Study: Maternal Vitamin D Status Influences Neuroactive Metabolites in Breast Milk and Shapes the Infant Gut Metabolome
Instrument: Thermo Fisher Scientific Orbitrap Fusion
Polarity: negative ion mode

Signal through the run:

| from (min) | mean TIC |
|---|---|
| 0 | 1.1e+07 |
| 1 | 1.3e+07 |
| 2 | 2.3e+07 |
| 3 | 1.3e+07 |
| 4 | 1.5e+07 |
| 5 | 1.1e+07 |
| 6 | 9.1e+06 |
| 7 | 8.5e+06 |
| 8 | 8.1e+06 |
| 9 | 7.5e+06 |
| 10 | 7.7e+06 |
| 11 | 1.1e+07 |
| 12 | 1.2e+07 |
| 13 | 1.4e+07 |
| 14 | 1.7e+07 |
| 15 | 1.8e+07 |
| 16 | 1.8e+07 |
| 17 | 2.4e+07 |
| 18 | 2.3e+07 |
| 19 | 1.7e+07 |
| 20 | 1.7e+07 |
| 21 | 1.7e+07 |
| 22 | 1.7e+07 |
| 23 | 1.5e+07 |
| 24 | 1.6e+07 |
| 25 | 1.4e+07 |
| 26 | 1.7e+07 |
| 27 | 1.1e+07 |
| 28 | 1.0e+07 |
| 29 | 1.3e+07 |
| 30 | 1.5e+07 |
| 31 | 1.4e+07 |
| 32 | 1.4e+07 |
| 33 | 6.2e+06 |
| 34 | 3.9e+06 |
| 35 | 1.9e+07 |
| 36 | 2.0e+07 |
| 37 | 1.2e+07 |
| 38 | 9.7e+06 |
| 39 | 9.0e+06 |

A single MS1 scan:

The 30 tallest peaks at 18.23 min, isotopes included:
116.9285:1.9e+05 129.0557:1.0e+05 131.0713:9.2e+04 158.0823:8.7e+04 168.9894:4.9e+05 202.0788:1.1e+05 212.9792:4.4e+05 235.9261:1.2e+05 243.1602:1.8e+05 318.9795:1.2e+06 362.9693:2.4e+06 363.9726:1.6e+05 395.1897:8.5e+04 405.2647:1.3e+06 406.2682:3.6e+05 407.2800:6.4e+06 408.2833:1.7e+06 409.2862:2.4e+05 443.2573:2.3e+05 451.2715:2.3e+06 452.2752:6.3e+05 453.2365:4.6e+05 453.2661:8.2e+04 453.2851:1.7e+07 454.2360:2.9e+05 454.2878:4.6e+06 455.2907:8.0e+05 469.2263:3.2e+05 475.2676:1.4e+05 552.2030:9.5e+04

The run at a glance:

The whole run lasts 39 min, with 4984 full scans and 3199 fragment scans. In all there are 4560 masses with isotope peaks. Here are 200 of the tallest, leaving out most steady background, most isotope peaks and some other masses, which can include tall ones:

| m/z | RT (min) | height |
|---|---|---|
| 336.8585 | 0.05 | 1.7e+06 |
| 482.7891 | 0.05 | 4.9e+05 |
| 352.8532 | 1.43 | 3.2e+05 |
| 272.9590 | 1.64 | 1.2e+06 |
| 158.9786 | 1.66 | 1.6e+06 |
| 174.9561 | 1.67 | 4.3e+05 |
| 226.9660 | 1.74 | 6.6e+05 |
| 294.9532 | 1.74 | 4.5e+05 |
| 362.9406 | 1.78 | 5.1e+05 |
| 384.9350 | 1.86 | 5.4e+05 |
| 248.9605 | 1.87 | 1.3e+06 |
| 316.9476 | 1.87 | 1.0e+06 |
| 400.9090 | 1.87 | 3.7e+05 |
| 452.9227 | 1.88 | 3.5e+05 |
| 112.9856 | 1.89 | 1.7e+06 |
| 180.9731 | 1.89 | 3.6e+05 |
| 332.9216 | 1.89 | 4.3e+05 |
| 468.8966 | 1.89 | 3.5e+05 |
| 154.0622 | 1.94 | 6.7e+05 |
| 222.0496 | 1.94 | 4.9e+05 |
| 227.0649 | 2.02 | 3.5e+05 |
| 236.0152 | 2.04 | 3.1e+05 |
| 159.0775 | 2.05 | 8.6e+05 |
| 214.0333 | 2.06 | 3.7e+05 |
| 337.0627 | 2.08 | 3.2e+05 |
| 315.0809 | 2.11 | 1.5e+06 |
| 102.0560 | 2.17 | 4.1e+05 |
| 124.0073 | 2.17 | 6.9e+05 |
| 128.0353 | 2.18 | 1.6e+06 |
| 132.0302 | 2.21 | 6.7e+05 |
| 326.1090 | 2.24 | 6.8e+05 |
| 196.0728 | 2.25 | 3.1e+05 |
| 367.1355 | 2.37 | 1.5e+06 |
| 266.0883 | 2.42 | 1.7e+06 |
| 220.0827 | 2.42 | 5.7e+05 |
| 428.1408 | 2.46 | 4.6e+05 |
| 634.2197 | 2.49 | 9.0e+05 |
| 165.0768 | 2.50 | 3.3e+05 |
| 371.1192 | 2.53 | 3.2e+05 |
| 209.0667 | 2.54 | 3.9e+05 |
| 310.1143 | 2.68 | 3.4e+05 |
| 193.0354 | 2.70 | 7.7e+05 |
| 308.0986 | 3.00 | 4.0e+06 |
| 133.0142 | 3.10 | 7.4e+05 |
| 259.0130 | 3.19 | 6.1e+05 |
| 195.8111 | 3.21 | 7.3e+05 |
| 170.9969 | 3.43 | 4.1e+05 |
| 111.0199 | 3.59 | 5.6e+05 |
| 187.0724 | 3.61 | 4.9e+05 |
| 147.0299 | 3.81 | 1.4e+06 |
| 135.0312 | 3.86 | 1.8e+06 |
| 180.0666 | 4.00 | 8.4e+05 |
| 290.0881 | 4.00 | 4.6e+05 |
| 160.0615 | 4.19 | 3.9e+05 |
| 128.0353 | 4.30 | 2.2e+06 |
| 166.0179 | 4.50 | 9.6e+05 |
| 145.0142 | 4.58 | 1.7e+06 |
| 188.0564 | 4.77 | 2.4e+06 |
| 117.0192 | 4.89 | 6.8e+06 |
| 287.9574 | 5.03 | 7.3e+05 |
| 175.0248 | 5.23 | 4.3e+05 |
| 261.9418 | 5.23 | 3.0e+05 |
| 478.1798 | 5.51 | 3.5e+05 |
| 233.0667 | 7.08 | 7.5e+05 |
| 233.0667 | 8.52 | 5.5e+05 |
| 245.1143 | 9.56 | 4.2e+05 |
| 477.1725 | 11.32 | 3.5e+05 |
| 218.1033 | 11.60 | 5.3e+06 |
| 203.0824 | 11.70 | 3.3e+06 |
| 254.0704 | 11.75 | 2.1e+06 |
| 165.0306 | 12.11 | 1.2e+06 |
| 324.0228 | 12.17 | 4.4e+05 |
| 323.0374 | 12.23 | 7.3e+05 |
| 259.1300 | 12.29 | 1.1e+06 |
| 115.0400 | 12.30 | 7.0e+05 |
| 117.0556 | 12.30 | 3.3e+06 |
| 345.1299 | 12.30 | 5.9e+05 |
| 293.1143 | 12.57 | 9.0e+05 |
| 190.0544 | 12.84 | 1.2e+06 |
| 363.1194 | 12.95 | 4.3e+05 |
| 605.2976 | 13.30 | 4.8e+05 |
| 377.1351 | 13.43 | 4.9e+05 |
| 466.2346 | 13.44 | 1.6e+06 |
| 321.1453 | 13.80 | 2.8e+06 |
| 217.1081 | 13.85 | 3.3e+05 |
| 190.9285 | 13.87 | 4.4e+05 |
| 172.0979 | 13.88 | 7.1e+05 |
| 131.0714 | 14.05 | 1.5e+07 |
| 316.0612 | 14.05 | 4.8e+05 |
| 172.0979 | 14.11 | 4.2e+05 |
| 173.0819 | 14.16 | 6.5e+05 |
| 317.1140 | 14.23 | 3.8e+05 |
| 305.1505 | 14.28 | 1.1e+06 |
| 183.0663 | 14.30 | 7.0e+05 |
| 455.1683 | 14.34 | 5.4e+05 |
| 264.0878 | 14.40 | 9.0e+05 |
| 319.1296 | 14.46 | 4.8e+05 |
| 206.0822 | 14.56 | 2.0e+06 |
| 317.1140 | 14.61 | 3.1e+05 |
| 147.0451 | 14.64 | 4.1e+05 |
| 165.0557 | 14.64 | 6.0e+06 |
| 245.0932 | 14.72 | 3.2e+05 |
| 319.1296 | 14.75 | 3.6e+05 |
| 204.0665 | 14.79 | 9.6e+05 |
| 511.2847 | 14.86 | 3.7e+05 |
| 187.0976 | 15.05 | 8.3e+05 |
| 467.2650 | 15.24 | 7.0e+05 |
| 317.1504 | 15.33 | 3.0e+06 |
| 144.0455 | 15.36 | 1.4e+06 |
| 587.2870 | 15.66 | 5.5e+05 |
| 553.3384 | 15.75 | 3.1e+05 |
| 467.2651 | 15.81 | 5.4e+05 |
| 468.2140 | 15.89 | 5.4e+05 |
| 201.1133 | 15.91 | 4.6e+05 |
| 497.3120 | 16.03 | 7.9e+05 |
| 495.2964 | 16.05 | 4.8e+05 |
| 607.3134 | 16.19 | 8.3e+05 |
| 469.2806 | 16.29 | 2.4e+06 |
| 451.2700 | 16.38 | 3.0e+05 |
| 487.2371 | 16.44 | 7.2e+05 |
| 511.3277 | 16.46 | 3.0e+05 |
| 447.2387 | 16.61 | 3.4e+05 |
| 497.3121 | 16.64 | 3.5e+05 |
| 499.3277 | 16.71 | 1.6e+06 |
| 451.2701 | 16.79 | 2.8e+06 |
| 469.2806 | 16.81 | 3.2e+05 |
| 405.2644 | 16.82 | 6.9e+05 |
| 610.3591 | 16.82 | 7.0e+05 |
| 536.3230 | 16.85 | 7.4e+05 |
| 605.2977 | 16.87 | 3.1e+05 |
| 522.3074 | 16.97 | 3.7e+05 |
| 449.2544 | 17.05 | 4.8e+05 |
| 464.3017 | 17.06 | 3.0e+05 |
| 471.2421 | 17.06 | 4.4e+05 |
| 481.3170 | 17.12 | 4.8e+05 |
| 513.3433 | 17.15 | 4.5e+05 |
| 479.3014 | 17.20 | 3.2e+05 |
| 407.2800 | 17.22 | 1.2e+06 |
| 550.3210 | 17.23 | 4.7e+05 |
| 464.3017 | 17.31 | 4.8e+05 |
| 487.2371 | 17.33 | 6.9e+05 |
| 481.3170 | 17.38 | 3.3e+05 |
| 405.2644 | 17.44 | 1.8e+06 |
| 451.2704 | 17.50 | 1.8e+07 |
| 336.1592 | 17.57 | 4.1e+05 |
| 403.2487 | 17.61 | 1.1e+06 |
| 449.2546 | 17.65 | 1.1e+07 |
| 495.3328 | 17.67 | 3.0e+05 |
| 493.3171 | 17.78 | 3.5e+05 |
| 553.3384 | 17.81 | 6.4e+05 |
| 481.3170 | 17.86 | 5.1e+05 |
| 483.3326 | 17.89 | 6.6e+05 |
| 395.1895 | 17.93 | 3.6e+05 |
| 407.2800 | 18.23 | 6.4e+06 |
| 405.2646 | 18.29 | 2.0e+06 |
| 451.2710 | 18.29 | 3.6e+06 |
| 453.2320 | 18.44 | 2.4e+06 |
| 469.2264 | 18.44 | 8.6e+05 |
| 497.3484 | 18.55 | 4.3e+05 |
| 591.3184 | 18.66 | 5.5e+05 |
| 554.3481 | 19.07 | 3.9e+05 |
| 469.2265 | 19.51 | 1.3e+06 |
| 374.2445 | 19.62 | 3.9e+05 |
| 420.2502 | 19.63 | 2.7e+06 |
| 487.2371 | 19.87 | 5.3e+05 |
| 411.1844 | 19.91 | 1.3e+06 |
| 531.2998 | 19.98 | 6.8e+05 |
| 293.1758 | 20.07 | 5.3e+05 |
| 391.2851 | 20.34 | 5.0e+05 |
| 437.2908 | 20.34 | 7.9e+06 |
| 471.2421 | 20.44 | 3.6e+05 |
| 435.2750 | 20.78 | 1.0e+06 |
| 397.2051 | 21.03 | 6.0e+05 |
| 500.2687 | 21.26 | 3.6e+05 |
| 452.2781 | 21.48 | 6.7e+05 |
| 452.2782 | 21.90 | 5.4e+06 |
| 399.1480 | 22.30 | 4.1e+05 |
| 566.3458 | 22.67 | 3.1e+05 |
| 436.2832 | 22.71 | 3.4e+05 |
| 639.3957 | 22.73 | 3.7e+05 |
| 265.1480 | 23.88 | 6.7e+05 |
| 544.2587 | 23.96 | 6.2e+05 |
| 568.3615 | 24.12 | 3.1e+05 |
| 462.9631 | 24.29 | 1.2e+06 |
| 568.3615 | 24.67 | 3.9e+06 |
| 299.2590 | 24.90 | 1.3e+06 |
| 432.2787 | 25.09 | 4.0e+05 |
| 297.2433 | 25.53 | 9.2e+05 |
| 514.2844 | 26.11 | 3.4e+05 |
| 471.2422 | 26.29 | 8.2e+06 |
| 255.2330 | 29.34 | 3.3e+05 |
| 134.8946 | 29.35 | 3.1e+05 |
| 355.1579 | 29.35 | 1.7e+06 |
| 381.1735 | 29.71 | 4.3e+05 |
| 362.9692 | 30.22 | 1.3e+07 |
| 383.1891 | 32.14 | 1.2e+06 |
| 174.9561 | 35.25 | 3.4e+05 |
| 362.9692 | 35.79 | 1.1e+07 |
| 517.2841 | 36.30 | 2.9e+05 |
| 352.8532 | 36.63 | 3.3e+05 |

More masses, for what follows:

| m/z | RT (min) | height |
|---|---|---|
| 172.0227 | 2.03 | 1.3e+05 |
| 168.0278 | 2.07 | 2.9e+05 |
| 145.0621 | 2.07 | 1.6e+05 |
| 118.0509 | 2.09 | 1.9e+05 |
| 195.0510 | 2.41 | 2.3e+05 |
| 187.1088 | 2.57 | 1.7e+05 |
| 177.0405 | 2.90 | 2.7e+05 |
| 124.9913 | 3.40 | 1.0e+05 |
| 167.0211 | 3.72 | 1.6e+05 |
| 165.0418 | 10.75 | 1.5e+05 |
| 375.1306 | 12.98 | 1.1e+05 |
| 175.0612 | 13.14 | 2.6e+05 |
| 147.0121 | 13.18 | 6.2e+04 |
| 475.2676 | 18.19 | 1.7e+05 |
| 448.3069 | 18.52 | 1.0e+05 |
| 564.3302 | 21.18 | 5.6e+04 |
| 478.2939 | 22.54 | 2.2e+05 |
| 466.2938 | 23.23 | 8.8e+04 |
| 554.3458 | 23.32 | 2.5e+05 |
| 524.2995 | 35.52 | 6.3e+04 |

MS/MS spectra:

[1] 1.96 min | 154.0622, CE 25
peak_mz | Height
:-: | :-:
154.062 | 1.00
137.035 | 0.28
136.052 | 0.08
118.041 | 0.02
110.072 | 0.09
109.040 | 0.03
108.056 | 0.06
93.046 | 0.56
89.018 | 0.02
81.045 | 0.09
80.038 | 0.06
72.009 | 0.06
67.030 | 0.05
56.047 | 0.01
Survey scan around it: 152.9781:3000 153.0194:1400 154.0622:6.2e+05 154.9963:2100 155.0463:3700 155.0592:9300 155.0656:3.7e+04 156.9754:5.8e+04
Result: C6H9N3O2, seen as [M-H]-. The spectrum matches histidine, NC(Cc1cnc[nH]1)C(=O)O (MSI level 2). Regioisomers cannot be ruled out by MS2. (Organic acids and derivatives > Carboxylic acids and derivatives).
Fragment ions:
m/z 67.030 C3H3N2- (loss of C3H5NO2)
m/z 72.009 C2H2NO2- (loss of C4H6N2)
m/z 80.038 C4H4N2-•
m/z 81.045 C4H5N2- (*Cc1cnc[nH]1)
m/z 93.046 C5H5N2- (loss of CH3NO2)
m/z 108.056 C5H6N3- (loss of CH2O2)
m/z 109.040 C5H5N2O- (loss of CH3NO)
m/z 110.072 C5H8N3- (loss of CO2)
m/z 118.041 C6H4N3- (loss of 2 H2O)
m/z 136.052 C6H6N3O- (loss of H2O)
m/z 137.035 C6H5N2O2- (loss of NH3)
m/z 154.062 precursor

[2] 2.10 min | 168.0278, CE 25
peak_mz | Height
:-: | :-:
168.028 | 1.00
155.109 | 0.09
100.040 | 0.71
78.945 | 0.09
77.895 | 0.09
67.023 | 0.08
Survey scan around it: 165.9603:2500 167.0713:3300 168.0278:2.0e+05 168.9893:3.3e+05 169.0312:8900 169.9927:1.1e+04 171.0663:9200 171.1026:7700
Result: [M+Na-2H]- of C5H9NO4, probably glutamic acid, NC(CCC(=O)O)C(=O)O. Estimated probability 0.89. Likely class: Carboxylic acids and derivatives. This ion alone may not settle the call.
Fragment ions:
m/z 100.040 C4H6NO2- (loss of CHNaO2)
m/z 168.028 precursor

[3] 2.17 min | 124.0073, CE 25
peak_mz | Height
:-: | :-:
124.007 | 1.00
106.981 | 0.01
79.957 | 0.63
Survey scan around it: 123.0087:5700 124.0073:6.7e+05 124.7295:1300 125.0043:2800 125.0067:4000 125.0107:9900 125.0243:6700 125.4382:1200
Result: Tentatively Taurine, NCCS(=O)(=O)O or a related isomer (C2H7NO3S, [M-H]-). Estimated probability 0.52.
Chance of each structure for C2H7NO3S [M-H]-:
Taurine, NCCS(=O)(=O)O: 0.48
other: 0.52

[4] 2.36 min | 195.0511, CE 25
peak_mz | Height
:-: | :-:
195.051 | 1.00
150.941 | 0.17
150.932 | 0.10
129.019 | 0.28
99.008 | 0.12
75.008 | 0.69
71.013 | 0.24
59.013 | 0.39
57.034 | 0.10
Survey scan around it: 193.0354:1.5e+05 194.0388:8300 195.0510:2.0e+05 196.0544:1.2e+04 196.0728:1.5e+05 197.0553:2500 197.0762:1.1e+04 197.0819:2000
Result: Level 3: C6H12O7 | [M-H]- | Gluconic acid or isomer | O=C(O)C(O)C(O)C(O)C(O)CO Stereochemistry is not determined.
Fragment ions:
m/z 57.034 C3H5O- (loss of C3H6O6)
m/z 59.013 C2H3O2- (loss of C4H8O5)
m/z 71.013 C3H3O2- (loss of C3H8O5)
m/z 75.008 C2H3O3- (loss of C4H8O4)
m/z 99.008 C4H3O3-
m/z 129.019 C5H5O4-
m/z 195.051 precursor

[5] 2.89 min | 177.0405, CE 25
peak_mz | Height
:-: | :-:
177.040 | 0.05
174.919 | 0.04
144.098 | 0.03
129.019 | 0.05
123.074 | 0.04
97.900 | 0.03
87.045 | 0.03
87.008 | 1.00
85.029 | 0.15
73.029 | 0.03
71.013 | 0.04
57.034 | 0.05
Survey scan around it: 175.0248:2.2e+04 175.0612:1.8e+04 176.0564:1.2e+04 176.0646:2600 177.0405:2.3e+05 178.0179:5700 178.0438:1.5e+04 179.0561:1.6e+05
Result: Formula C6H10O6, ion [M-H]-. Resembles 2-keto-3-deoxy-d-gluconic acid (OC(CO)C(O)CC(=O)C(=O)O) but not peak for peak; possibly an isomer. (Keto acids and derivatives).
Fragment ions:
m/z 57.034 C3H5O- (loss of C3H4O5)
m/z 71.013 C3H3O2- (loss of C3H6O4)
m/z 73.029 C3H5O2- (loss of C3H4O4)
m/z 85.029 C4H5O2- (loss of C2H4O4)
m/z 87.008 C3H3O3- (loss of C3H6O3)
m/z 129.019 C5H5O4- (loss of CH4O2)
m/z 177.040 precursor

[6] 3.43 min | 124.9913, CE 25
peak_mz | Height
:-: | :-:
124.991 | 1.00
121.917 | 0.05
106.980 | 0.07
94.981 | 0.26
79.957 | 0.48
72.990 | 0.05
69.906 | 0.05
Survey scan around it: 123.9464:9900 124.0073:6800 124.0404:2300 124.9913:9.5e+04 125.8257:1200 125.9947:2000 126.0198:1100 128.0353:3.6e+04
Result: [M-H]- of C2H6O4S, probably Isethionic acid, O=S(=O)(O)CCO. Estimated probability 0.87. Likely class: Organic sulfonic acids and derivatives.
Chance of each structure for C2H6O4S [M-H]-:
Isethionic acid, O=S(=O)(O)CCO: 0.87
other: 0.13
Fragment ions:
m/z 94.981 CH3O3S- (loss of CH2O)
m/z 106.980 C2H3O3S- (loss of H2O)
m/z 124.991 precursor

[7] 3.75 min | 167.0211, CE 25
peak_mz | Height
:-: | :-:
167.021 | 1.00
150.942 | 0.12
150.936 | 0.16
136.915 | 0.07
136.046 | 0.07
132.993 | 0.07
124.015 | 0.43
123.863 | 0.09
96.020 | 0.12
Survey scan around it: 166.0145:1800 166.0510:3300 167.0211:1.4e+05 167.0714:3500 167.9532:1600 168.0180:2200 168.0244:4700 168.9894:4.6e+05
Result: [M-H]- of C5H4N4O3; best candidate, uncertain: Uric acid, O=c1[nH]c(=O)c2[nH]c(O)nc2[nH]1.

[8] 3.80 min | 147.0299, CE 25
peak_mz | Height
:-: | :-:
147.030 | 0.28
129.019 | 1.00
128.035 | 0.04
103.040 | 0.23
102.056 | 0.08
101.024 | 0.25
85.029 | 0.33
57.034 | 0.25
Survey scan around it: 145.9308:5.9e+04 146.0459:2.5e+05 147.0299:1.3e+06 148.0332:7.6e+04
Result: [M-H]- of 2-Hydroxyglutaric acid (C5H8O5); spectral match. O=C(O)CCC(O)C(=O)O The spectrum does not separate it from 3-Hydroxyglutaric acid (O=C(O)CC(O)CC(=O)O).
Fragment ions:
m/z 57.034 C3H5O- (loss of C2H2O4)
m/z 85.029 C4H5O2- (loss of CH2O3)
m/z 101.024 C4H5O3- (loss of CH2O2)
m/z 103.040 C4H7O3- (loss of CO2)
m/z 129.019 C5H5O4- (loss of H2O)
m/z 147.030 precursor

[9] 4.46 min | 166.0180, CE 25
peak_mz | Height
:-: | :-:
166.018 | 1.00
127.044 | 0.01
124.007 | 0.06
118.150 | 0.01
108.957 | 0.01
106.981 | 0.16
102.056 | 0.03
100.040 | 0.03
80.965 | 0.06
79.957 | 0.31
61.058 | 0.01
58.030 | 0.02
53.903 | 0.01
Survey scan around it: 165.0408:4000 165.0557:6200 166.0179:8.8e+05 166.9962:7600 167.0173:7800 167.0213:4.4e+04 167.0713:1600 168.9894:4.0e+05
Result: [M-H]- of C4H9NO4S, probably N-Acetyltaurine, CC(=O)NCCS(=O)(=O)O. Estimated probability 0.74. Likely class: Organic sulfonic acids and derivatives.
Chance of each structure for C4H9NO4S [M-H]-:
N-Acetyltaurine, CC(=O)NCCS(=O)(=O)O: 0.74
other: 0.26
Fragment ions:
m/z 58.030 C2H4NO- (loss of C2H4O3S)
m/z 80.965 HO3S- (loss of C4H7NO)
m/z 100.040 C4H6NO2- (loss of H2O2S)
m/z 102.056 C4H8NO2- (loss of O2S)
m/z 106.981 C2H3O3S- (loss of C2H5NO)
m/z 124.007 C2H6NO3S- taurine
m/z 166.018 precursor

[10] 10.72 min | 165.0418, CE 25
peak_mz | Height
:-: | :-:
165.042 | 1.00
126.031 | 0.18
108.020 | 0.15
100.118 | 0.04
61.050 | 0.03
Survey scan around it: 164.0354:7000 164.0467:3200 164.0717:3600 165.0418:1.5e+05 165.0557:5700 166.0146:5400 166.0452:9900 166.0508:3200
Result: [M-H]- of C6H6N4O2; best candidate, uncertain: 1-Methylxanthine, Cn1c(=O)[nH]c2nc[nH]c2c1=O. Estimated probability 0.60.
Chance of each structure for C6H6N4O2 [M-H]-:
1-Methylxanthine, Cn1c(=O)[nH]c2nc[nH]c2c1=O: 0.60
6-methyl-1,4-dihydropyrazolo[4,5-d]pyrimidine-5,7-dione, Cn1c(=O)[nH]c2cn[nH]c2c1=O: 0.06
1-methyl-7,9-dihydropurine-6,8-dione, Cn1cnc2[nH]c(=O)[nH]c2c1=O: 0.03
other: 0.31
Fragment ions:
m/z 108.020 C4H2N3O- (loss of C2H3NO)
m/z 126.031 C4H4N3O2- (loss of C2HN)
m/z 165.042 precursor

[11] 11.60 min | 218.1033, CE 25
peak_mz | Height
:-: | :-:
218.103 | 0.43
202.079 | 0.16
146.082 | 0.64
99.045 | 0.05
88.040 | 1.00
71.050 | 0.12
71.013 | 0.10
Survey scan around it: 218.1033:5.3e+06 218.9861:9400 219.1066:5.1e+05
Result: [M-H]- of pantothenic acid (C9H17NO5); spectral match. CC(C)(CO)C(O)C(=O)NCCC(=O)O Regioisomers cannot be ruled out by MS2.
Fragment ions:
m/z 71.013 C3H3O2- (loss of C6H13NO3)
m/z 71.050 C4H7O- (*C(C)(C)CO)
m/z 88.040 C3H6NO2- (loss of C6H10O3)
m/z 99.045 C5H7O2- (loss of C4H9NO3)
m/z 146.082 C6H12NO3- (*NC(=O)C(O)C(C)(C)CO)
m/z 218.103 precursor

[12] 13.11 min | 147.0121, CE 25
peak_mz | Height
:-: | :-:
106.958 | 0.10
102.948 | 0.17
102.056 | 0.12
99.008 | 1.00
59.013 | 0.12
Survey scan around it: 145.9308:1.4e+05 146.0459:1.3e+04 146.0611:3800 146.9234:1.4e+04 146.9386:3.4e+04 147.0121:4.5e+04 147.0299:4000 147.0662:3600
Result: Tentatively 2-Oxo-4-methylthiobutanoic acid, CSCCC(=O)C(=O)O or a related isomer (C5H8O3S, [M-H]-). Estimated probability 0.52. The spectrum may be mixed.
Chance of each structure for C5H8O3S [M-H]-:
2-Oxo-4-methylthiobutanoic acid, CSCCC(=O)C(=O)O: 0.48
(4-methylsulfanyl-2-oxobutylidene)-oxidooxidanium, CSCCC(=O)C=[O+][O-]: 0.03
other: 0.49
Fragment ions:
m/z 59.013 C2H3O2- (loss of C3H4OS)
m/z 99.008 C4H3O3- (loss of CH4S)

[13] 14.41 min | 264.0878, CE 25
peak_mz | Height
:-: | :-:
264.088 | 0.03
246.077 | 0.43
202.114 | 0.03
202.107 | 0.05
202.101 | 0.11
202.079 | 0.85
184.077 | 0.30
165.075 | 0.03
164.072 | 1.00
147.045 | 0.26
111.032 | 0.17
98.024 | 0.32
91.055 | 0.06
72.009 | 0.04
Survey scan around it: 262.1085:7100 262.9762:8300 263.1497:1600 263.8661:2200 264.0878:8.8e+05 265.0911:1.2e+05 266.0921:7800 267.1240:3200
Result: [M-H]- of C13H15NO5; best candidate, uncertain: N-succinyl-phenylalanine, O=C(O)CCC(=O)NC(Cc1ccccc1)C(=O)O. Estimated probability 0.51. Likely class: Carboxylic acids and derivatives.
Chance of each structure for C13H15NO5 [M-H]-:
N-succinyl-phenylalanine, O=C(O)CCC(=O)NC(Cc1ccccc1)C(=O)O: 0.51
other: 0.49
Fragment ions:
m/z 72.009 C2H2NO2- (loss of C11H12O3)
m/z 91.055 C7H7- (loss of C6H7NO5)
m/z 98.024 C4H4NO2- (loss of C9H10O3)
m/z 111.032 C5H5NO2-•
m/z 147.045 C9H7O2- (loss of C4H7NO3)
m/z 164.072 C9H10NO2- (loss of C4H4O3)
m/z 184.077 C12H10NO- (loss of CH4O4)
m/z 246.077 C13H12NO4- (loss of H2O)
m/z 264.088 precursor

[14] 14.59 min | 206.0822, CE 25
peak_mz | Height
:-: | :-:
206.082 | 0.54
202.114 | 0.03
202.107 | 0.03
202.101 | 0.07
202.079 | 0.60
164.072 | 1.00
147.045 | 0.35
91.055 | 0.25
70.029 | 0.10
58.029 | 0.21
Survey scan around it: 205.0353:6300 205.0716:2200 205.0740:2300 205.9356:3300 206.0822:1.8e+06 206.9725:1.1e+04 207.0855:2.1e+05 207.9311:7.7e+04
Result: Best structure, with high confidence: N-acetylphenylalanine, CC(=O)NC(Cc1ccccc1)C(=O)O (C11H13NO3, [M-H]-). Estimated probability 0.91. Likely class: Carboxylic acids and derivatives.
Chance of each structure for C11H13NO3 [M-H]-:
N-acetylphenylalanine, CC(=O)NC(Cc1ccccc1)C(=O)O: 0.91
other: 0.09
Fragment ions:
m/z 58.029 C2H4NO- (loss of C9H8O2)
m/z 70.029 C3H4NO- (loss of C8H8O2)
m/z 91.055 C7H7- (*Cc1ccccc1)
m/z 147.045 C9H7O2- (*C(Cc1ccccc1)C(=O)O)
m/z 164.072 C9H10NO2- (loss of C2H2O)
m/z 206.082 precursor

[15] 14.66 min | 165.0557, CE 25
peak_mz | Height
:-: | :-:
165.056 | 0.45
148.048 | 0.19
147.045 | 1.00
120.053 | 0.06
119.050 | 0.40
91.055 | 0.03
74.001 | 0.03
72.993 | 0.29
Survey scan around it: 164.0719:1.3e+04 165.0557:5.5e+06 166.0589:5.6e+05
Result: [M-H]-, C9H10O3, O=C(O)C(O)Cc1ccccc1, 3-phenyllactic acid [level 2].
Fragment ions:
m/z 72.993 C2HO3- (loss of C7H8)
m/z 91.055 C7H7- (*Cc1ccccc1)
m/z 119.050 C8H7O- (loss of CH2O2)
m/z 147.045 C9H7O2- (loss of H2O)
m/z 165.056 precursor

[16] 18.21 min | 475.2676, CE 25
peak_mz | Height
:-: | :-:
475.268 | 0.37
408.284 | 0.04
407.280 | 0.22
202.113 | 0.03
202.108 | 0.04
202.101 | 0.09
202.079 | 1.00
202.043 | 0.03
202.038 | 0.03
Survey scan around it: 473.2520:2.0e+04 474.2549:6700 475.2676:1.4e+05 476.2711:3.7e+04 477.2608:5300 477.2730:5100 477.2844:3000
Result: Tentatively cholic acid, CC(CCC(=O)O)C1CCC2C3C(O)CC4CC(O)CCC4(C)C3CC(O)C12C or a related isomer (C24H40O5, [M-H+HCOONa]-). This ion alone may not settle the call. Estimated probability 0.69.
Fragment ions:
m/z 407.280 C24H39O5- (loss of CHNaO2)
m/z 475.268 precursor

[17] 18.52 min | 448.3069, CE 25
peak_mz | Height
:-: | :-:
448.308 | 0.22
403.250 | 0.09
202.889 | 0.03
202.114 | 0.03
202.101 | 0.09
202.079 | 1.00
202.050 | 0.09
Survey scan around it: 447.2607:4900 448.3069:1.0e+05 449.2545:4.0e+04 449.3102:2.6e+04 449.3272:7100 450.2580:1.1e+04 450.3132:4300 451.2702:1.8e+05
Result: Tentatively glycodeoxycholic acid, CC(CCC(=O)NCC(=O)O)C1CCC2C3CCC4CC(O)CCC4(C)C3CC(O)C12C or a related isomer (C26H43NO5, [M-H]-). Estimated probability 0.56.
Chance of each structure for C26H43NO5 [M-H]-:
glycodeoxycholic acid, CC(CCC(=O)NCC(=O)O)C1CCC2C3CCC4CC(O)CCC4(C)C3CC(O)C12C: 0.38
Glycohyodeoxycholic acid, CC(CCC(=O)NCC(=O)O)C1CCC2C3CC(O)C4CC(O)CCC4(C)C3CCC12C: 0.03
other: 0.59
Fragment ions:
m/z 202.050 C11H8NO3-
m/z 448.308 precursor

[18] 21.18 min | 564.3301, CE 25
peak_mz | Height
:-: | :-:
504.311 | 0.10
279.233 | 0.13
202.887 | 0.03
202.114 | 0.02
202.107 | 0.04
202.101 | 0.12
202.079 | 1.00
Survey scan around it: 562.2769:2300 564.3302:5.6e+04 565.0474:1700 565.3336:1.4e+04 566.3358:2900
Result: Level 3: LPC 18:2 | C26H50NO7P | [M+HCOO]-.
Fragment ions:
m/z 279.233 C18H31O2-

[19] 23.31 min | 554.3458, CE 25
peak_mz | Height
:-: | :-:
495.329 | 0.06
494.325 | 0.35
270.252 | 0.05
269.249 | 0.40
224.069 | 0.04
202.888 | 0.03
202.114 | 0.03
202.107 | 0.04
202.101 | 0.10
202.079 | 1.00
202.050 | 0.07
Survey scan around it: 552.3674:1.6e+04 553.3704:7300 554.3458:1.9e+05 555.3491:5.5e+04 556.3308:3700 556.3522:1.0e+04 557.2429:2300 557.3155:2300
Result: LPC 17:0, C25H52NO7P, [M+HCOO]-; lysophosphatidylcholine by its class-specific fragments.
Fragment ions:
m/z 202.050 C11H8NO3-
m/z 224.069 C7H15NO5P-
m/z 269.249 C17H33O2-
m/z 494.325 C24H49NO7P- (loss of C2H4O2)

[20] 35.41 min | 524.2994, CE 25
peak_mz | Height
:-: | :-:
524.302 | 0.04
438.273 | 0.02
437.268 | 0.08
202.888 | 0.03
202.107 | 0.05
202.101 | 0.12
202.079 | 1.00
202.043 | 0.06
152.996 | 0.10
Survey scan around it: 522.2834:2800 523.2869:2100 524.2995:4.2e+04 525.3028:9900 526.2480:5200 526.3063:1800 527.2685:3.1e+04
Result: Likely the lipid LPS 18:0 (C24H48NO9P, [M-H]-). Estimated probability 0.82.
Fragment ions:
m/z 152.996 C3H6O5P-
m/z 524.302 precursor

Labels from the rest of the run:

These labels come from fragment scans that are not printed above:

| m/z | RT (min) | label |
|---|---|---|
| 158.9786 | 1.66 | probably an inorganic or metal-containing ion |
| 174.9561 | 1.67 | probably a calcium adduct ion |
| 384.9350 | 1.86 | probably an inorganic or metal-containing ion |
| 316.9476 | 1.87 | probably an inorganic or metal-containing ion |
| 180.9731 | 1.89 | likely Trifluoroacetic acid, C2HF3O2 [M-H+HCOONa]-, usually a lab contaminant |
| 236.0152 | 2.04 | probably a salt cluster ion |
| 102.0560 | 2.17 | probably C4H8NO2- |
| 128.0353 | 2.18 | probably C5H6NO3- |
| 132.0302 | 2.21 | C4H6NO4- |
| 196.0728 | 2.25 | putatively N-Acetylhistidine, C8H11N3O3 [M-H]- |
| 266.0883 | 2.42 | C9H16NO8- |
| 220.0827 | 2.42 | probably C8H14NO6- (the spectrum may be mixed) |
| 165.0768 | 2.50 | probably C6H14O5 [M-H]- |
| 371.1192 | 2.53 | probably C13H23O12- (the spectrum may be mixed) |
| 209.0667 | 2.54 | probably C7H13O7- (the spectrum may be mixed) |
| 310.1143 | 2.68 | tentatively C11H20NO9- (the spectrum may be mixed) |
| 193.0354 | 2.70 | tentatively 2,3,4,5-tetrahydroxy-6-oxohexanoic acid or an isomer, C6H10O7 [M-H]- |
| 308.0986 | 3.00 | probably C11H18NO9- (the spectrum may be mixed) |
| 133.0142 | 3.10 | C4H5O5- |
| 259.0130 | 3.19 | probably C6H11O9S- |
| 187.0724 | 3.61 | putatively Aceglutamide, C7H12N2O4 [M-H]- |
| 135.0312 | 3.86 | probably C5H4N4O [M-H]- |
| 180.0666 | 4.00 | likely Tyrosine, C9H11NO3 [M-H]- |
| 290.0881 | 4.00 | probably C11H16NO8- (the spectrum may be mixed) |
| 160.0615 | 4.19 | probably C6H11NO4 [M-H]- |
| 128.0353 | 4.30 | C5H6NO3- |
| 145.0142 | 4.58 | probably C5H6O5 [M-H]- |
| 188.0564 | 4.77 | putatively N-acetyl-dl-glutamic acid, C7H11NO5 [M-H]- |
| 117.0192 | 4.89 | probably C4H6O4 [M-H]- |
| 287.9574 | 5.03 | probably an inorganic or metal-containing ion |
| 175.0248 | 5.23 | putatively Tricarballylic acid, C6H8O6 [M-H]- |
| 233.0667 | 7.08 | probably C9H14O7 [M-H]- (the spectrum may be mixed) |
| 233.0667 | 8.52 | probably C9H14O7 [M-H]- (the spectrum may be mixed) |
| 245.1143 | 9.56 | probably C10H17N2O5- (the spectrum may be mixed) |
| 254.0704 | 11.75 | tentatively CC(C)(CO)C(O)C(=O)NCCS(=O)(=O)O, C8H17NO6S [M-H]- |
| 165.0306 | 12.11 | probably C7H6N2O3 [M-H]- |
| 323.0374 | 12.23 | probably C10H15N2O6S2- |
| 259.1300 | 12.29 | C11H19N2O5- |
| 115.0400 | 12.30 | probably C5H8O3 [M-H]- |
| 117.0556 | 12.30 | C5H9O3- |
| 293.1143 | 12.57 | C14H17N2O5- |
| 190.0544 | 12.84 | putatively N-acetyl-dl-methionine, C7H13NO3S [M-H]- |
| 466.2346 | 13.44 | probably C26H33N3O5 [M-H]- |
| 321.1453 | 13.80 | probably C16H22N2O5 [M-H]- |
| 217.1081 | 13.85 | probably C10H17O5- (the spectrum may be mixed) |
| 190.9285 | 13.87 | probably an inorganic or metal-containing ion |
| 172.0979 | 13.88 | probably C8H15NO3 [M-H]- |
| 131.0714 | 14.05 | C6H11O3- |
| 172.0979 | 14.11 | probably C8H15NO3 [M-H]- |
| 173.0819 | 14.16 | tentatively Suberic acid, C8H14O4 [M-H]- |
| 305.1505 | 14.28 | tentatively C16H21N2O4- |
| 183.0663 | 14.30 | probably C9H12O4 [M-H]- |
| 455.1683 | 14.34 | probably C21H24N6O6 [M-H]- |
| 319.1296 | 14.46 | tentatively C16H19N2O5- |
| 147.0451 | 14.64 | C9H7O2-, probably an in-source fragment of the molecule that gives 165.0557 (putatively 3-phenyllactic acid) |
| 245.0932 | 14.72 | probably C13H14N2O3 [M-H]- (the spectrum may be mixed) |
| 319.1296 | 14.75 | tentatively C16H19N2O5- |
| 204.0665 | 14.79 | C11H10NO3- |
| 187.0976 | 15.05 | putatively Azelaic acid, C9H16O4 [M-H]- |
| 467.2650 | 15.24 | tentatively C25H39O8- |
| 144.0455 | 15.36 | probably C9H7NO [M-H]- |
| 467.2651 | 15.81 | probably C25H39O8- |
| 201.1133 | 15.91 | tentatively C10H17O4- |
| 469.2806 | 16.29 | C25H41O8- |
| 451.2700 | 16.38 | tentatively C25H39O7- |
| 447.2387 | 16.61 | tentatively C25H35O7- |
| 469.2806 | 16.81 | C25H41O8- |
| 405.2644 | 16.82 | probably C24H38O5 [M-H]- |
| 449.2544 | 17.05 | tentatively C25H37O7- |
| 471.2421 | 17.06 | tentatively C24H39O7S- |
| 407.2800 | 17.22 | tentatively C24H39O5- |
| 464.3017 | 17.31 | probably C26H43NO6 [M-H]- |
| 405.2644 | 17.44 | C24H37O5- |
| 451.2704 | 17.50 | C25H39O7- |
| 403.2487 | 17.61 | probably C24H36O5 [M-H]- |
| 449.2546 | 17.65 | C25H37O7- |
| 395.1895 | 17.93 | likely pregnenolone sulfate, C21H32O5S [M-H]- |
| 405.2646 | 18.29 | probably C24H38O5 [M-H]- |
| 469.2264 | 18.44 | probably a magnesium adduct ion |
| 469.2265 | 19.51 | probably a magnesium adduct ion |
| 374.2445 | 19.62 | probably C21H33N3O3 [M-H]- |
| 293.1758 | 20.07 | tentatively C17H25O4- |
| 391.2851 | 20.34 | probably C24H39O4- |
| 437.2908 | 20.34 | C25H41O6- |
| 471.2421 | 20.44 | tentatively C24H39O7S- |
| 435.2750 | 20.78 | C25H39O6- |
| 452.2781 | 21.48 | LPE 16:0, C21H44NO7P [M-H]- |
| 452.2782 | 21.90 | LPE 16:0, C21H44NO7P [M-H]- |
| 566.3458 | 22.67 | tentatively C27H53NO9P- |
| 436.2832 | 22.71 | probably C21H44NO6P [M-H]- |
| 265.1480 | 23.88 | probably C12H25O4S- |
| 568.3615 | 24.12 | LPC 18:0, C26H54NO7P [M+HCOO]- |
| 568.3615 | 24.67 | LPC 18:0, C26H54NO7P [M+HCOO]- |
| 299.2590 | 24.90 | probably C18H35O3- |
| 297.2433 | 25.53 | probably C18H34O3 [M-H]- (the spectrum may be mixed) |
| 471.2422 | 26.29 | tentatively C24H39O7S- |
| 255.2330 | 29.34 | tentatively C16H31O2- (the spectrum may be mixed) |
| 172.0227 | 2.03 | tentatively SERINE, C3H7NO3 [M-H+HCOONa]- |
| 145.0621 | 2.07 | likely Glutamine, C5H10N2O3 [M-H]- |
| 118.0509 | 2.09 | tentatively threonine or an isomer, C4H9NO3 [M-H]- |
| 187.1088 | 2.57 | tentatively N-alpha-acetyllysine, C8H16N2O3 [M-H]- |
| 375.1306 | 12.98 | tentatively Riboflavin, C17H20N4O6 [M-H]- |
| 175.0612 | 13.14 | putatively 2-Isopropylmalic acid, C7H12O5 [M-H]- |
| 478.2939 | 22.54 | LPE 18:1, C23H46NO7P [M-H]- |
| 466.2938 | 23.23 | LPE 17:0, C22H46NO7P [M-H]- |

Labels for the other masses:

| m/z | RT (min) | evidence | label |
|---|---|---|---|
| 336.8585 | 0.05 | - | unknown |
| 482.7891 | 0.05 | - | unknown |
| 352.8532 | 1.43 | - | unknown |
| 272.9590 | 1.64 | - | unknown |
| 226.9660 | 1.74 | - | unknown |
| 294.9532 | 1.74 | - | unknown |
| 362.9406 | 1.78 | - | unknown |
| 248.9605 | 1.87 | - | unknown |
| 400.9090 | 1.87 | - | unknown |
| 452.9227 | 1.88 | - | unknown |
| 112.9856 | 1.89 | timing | probably [M-H]- of the molecule that gives 180.9731 (likely Trifluoroacetic acid), usually a lab contaminant |
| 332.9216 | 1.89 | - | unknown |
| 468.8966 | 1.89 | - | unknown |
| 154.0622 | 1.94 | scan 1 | putatively histidine, C6H9N3O2 [M-H]- |
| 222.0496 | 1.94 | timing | probably [M-H+HCOONa]- of the molecule that gives 154.0622 (putatively histidine) |
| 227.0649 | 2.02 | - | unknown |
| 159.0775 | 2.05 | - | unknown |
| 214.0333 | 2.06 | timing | probably [M-H+HCOONa]- of the molecule that gives 168.0278 (likely glutamic acid) |
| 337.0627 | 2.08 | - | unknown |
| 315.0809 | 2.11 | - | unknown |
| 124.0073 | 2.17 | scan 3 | tentatively Taurine or an isomer, C2H7NO3S [M-H]- |
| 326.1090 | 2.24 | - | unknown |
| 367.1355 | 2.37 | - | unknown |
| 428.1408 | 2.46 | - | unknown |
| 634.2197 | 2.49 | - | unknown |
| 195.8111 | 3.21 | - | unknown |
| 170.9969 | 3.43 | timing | probably [M+HCOO]- of the molecule that gives 124.9913 (likely Isethionic acid) |
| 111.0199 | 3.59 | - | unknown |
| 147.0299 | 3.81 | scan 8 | putatively 2-Hydroxyglutaric acid or an isomer, C5H8O5 [M-H]- |
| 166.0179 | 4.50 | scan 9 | likely N-Acetyltaurine, C4H9NO4S [M-H]- |
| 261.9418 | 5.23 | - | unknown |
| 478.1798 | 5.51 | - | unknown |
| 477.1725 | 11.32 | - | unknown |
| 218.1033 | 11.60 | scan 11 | putatively pantothenic acid, C9H17NO5 [M-H]- |
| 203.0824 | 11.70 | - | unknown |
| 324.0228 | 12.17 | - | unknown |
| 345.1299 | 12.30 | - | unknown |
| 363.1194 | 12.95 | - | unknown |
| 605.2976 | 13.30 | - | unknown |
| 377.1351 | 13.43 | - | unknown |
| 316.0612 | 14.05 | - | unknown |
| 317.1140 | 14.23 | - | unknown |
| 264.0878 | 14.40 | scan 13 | tentatively N-succinyl-phenylalanine, C13H15NO5 [M-H]- |
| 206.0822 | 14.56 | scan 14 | N-acetylphenylalanine, C11H13NO3 [M-H]- |
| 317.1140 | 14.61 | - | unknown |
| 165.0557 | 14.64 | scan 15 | putatively 3-phenyllactic acid, C9H10O3 [M-H]- |
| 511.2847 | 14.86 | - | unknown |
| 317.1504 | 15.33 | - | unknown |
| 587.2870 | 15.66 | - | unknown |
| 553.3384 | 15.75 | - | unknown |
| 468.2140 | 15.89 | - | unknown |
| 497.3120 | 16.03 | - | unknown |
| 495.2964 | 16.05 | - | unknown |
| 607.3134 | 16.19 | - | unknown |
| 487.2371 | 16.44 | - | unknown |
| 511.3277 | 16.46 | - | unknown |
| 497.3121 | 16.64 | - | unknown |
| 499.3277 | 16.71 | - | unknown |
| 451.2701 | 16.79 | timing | probably [M+HCOO]- of the molecule that gives 405.2644 (C24H38O5) |
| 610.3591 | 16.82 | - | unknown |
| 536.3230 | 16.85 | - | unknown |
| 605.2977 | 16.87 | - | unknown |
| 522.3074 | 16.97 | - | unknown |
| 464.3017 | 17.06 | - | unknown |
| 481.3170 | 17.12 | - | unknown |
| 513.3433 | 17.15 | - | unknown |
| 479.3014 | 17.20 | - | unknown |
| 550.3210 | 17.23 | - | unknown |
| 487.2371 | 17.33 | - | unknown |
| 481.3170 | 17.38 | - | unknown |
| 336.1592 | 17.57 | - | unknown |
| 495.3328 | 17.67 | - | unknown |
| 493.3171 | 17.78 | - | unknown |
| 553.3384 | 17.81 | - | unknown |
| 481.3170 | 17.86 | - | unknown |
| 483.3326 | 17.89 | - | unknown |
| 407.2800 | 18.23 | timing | probably [M-H]- of the molecule that gives 475.2676 (tentatively cholic acid or an isomer) |
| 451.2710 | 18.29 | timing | probably [M+HCOO]- of the molecule that gives 405.2646 (C24H38O5) |
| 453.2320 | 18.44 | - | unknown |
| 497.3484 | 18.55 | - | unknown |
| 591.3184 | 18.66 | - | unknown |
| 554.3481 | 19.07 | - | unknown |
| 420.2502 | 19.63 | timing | probably [M+HCOO]- of the molecule that gives 374.2445 (C21H33N3O3) |
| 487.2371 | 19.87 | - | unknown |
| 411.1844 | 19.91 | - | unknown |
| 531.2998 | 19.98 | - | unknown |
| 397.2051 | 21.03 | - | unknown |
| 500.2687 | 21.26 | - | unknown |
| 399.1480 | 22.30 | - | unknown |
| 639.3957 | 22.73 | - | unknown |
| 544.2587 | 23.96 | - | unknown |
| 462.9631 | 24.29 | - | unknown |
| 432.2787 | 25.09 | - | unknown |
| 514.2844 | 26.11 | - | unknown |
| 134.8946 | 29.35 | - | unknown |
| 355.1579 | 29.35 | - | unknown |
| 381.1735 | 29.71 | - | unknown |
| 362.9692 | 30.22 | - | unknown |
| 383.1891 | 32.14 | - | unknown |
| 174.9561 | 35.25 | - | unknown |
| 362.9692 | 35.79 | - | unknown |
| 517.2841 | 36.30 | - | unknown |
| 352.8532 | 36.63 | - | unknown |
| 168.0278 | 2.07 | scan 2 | likely glutamic acid, C5H9NO4 [M+Na-2H]- |
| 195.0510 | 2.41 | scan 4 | tentatively Gluconic acid or an isomer, C6H12O7 [M-H]- |
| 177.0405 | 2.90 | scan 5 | tentatively 2-keto-3-deoxy-d-gluconic acid or an isomer, C6H10O6 [M-H]- |
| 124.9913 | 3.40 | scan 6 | likely Isethionic acid, C2H6O4S [M-H]- |
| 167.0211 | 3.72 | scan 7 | tentatively Uric acid, C5H4N4O3 [M-H]- |
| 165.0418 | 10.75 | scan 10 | tentatively 1-Methylxanthine, C6H6N4O2 [M-H]- |
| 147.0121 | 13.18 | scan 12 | tentatively 2-Oxo-4-methylthiobutanoic acid or an isomer, C5H8O3S [M-H]- (the spectrum may be mixed) |
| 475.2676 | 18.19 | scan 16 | tentatively cholic acid or an isomer, C24H40O5 [M-H+HCOONa]- |
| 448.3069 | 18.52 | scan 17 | tentatively glycodeoxycholic acid or an isomer, C26H43NO5 [M-H]- |
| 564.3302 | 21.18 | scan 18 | LPC 18:2, C26H50NO7P [M+HCOO]- |
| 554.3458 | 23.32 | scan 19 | LPC 17:0, C25H52NO7P [M+HCOO]- |
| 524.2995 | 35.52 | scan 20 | likely LPS 18:0, C24H48NO9P [M-H]- |

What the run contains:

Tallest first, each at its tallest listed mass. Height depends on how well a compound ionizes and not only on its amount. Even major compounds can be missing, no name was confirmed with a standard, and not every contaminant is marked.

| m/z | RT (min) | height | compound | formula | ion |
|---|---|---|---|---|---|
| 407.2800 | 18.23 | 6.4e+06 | tentatively cholic acid or an isomer | C24H40O5 | probably [M-H]- |
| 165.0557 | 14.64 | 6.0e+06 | putatively 3-phenyllactic acid | C9H10O3 | [M-H]- |
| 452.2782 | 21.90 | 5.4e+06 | LPE 16:0 | C21H44NO7P | [M-H]- |
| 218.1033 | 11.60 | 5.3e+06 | putatively pantothenic acid | C9H17NO5 | [M-H]- |
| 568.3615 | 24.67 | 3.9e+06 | LPC 18:0 | C26H54NO7P | [M+HCOO]- |
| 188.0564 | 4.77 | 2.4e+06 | putatively N-acetyl-dl-glutamic acid | C7H11NO5 | [M-H]- |
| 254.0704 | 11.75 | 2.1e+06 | tentatively CC(C)(CO)C(O)C(=O)NCCS(=O)(=O)O | C8H17NO6S | [M-H]- |
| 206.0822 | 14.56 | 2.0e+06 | N-acetylphenylalanine | C11H13NO3 | [M-H]- |
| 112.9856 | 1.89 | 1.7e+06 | likely Trifluoroacetic acid, usually a lab contaminant | C2HF3O2 | probably [M-H]- |
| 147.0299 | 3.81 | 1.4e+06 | putatively 2-Hydroxyglutaric acid or an isomer | C5H8O5 | [M-H]- |
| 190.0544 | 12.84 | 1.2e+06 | putatively N-acetyl-dl-methionine | C7H13NO3S | [M-H]- |
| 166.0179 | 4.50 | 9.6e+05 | likely N-Acetyltaurine | C4H9NO4S | [M-H]- |
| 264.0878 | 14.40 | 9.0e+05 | tentatively N-succinyl-phenylalanine | C13H15NO5 | [M-H]- |
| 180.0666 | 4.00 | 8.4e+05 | likely Tyrosine | C9H11NO3 | [M-H]- |
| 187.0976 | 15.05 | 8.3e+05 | putatively Azelaic acid | C9H16O4 | [M-H]- |
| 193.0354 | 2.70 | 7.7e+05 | tentatively 2,3,4,5-tetrahydroxy-6-oxohexanoic acid or an isomer | C6H10O7 | [M-H]- |
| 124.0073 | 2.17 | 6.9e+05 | tentatively Taurine or an isomer | C2H7NO3S | [M-H]- |
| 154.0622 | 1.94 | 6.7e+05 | putatively histidine | C6H9N3O2 | [M-H]- |
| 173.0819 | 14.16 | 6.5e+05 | tentatively Suberic acid | C8H14O4 | [M-H]- |
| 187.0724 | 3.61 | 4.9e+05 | putatively Aceglutamide | C7H12N2O4 | [M-H]- |
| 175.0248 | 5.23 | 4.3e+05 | putatively Tricarballylic acid | C6H8O6 | [M-H]- |
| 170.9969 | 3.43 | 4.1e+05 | likely Isethionic acid | C2H6O4S | probably [M+HCOO]- |
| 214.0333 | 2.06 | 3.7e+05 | likely glutamic acid | C5H9NO4 | probably [M-H+HCOONa]- |
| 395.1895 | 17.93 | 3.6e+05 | likely pregnenolone sulfate | C21H32O5S | [M-H]- |
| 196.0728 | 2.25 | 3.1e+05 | putatively N-Acetylhistidine | C8H11N3O3 | [M-H]- |
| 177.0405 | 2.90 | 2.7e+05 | tentatively 2-keto-3-deoxy-d-gluconic acid or an isomer | C6H10O6 | [M-H]- |
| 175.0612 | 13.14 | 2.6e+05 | putatively 2-Isopropylmalic acid | C7H12O5 | [M-H]- |
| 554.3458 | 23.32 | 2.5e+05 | LPC 17:0 | C25H52NO7P | [M+HCOO]- |
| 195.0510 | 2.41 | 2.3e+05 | tentatively Gluconic acid or an isomer | C6H12O7 | [M-H]- |
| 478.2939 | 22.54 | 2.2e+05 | LPE 18:1 | C23H46NO7P | [M-H]- |
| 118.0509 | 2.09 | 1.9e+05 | tentatively threonine or an isomer | C4H9NO3 | [M-H]- |
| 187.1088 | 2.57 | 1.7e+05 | tentatively N-alpha-acetyllysine | C8H16N2O3 | [M-H]- |
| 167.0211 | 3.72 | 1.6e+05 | tentatively Uric acid | C5H4N4O3 | [M-H]- |
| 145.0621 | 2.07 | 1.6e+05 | likely Glutamine | C5H10N2O3 | [M-H]- |
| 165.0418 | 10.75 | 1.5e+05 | tentatively 1-Methylxanthine | C6H6N4O2 | [M-H]- |
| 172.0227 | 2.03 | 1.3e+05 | tentatively SERINE | C3H7NO3 | [M-H+HCOONa]- |
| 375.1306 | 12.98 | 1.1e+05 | tentatively Riboflavin | C17H20N4O6 | [M-H]- |
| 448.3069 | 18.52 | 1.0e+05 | tentatively glycodeoxycholic acid or an isomer | C26H43NO5 | [M-H]- |
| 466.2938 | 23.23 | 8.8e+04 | LPE 17:0 | C22H46NO7P | [M-H]- |
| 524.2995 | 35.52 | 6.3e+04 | likely LPS 18:0 | C24H48NO9P | [M-H]- |
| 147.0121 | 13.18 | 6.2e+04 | tentatively 2-Oxo-4-methylthiobutanoic acid or an isomer (the spectrum may be mixed) | C5H8O3S | [M-H]- |
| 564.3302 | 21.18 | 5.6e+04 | LPC 18:2 | C26H50NO7P | [M+HCOO]- |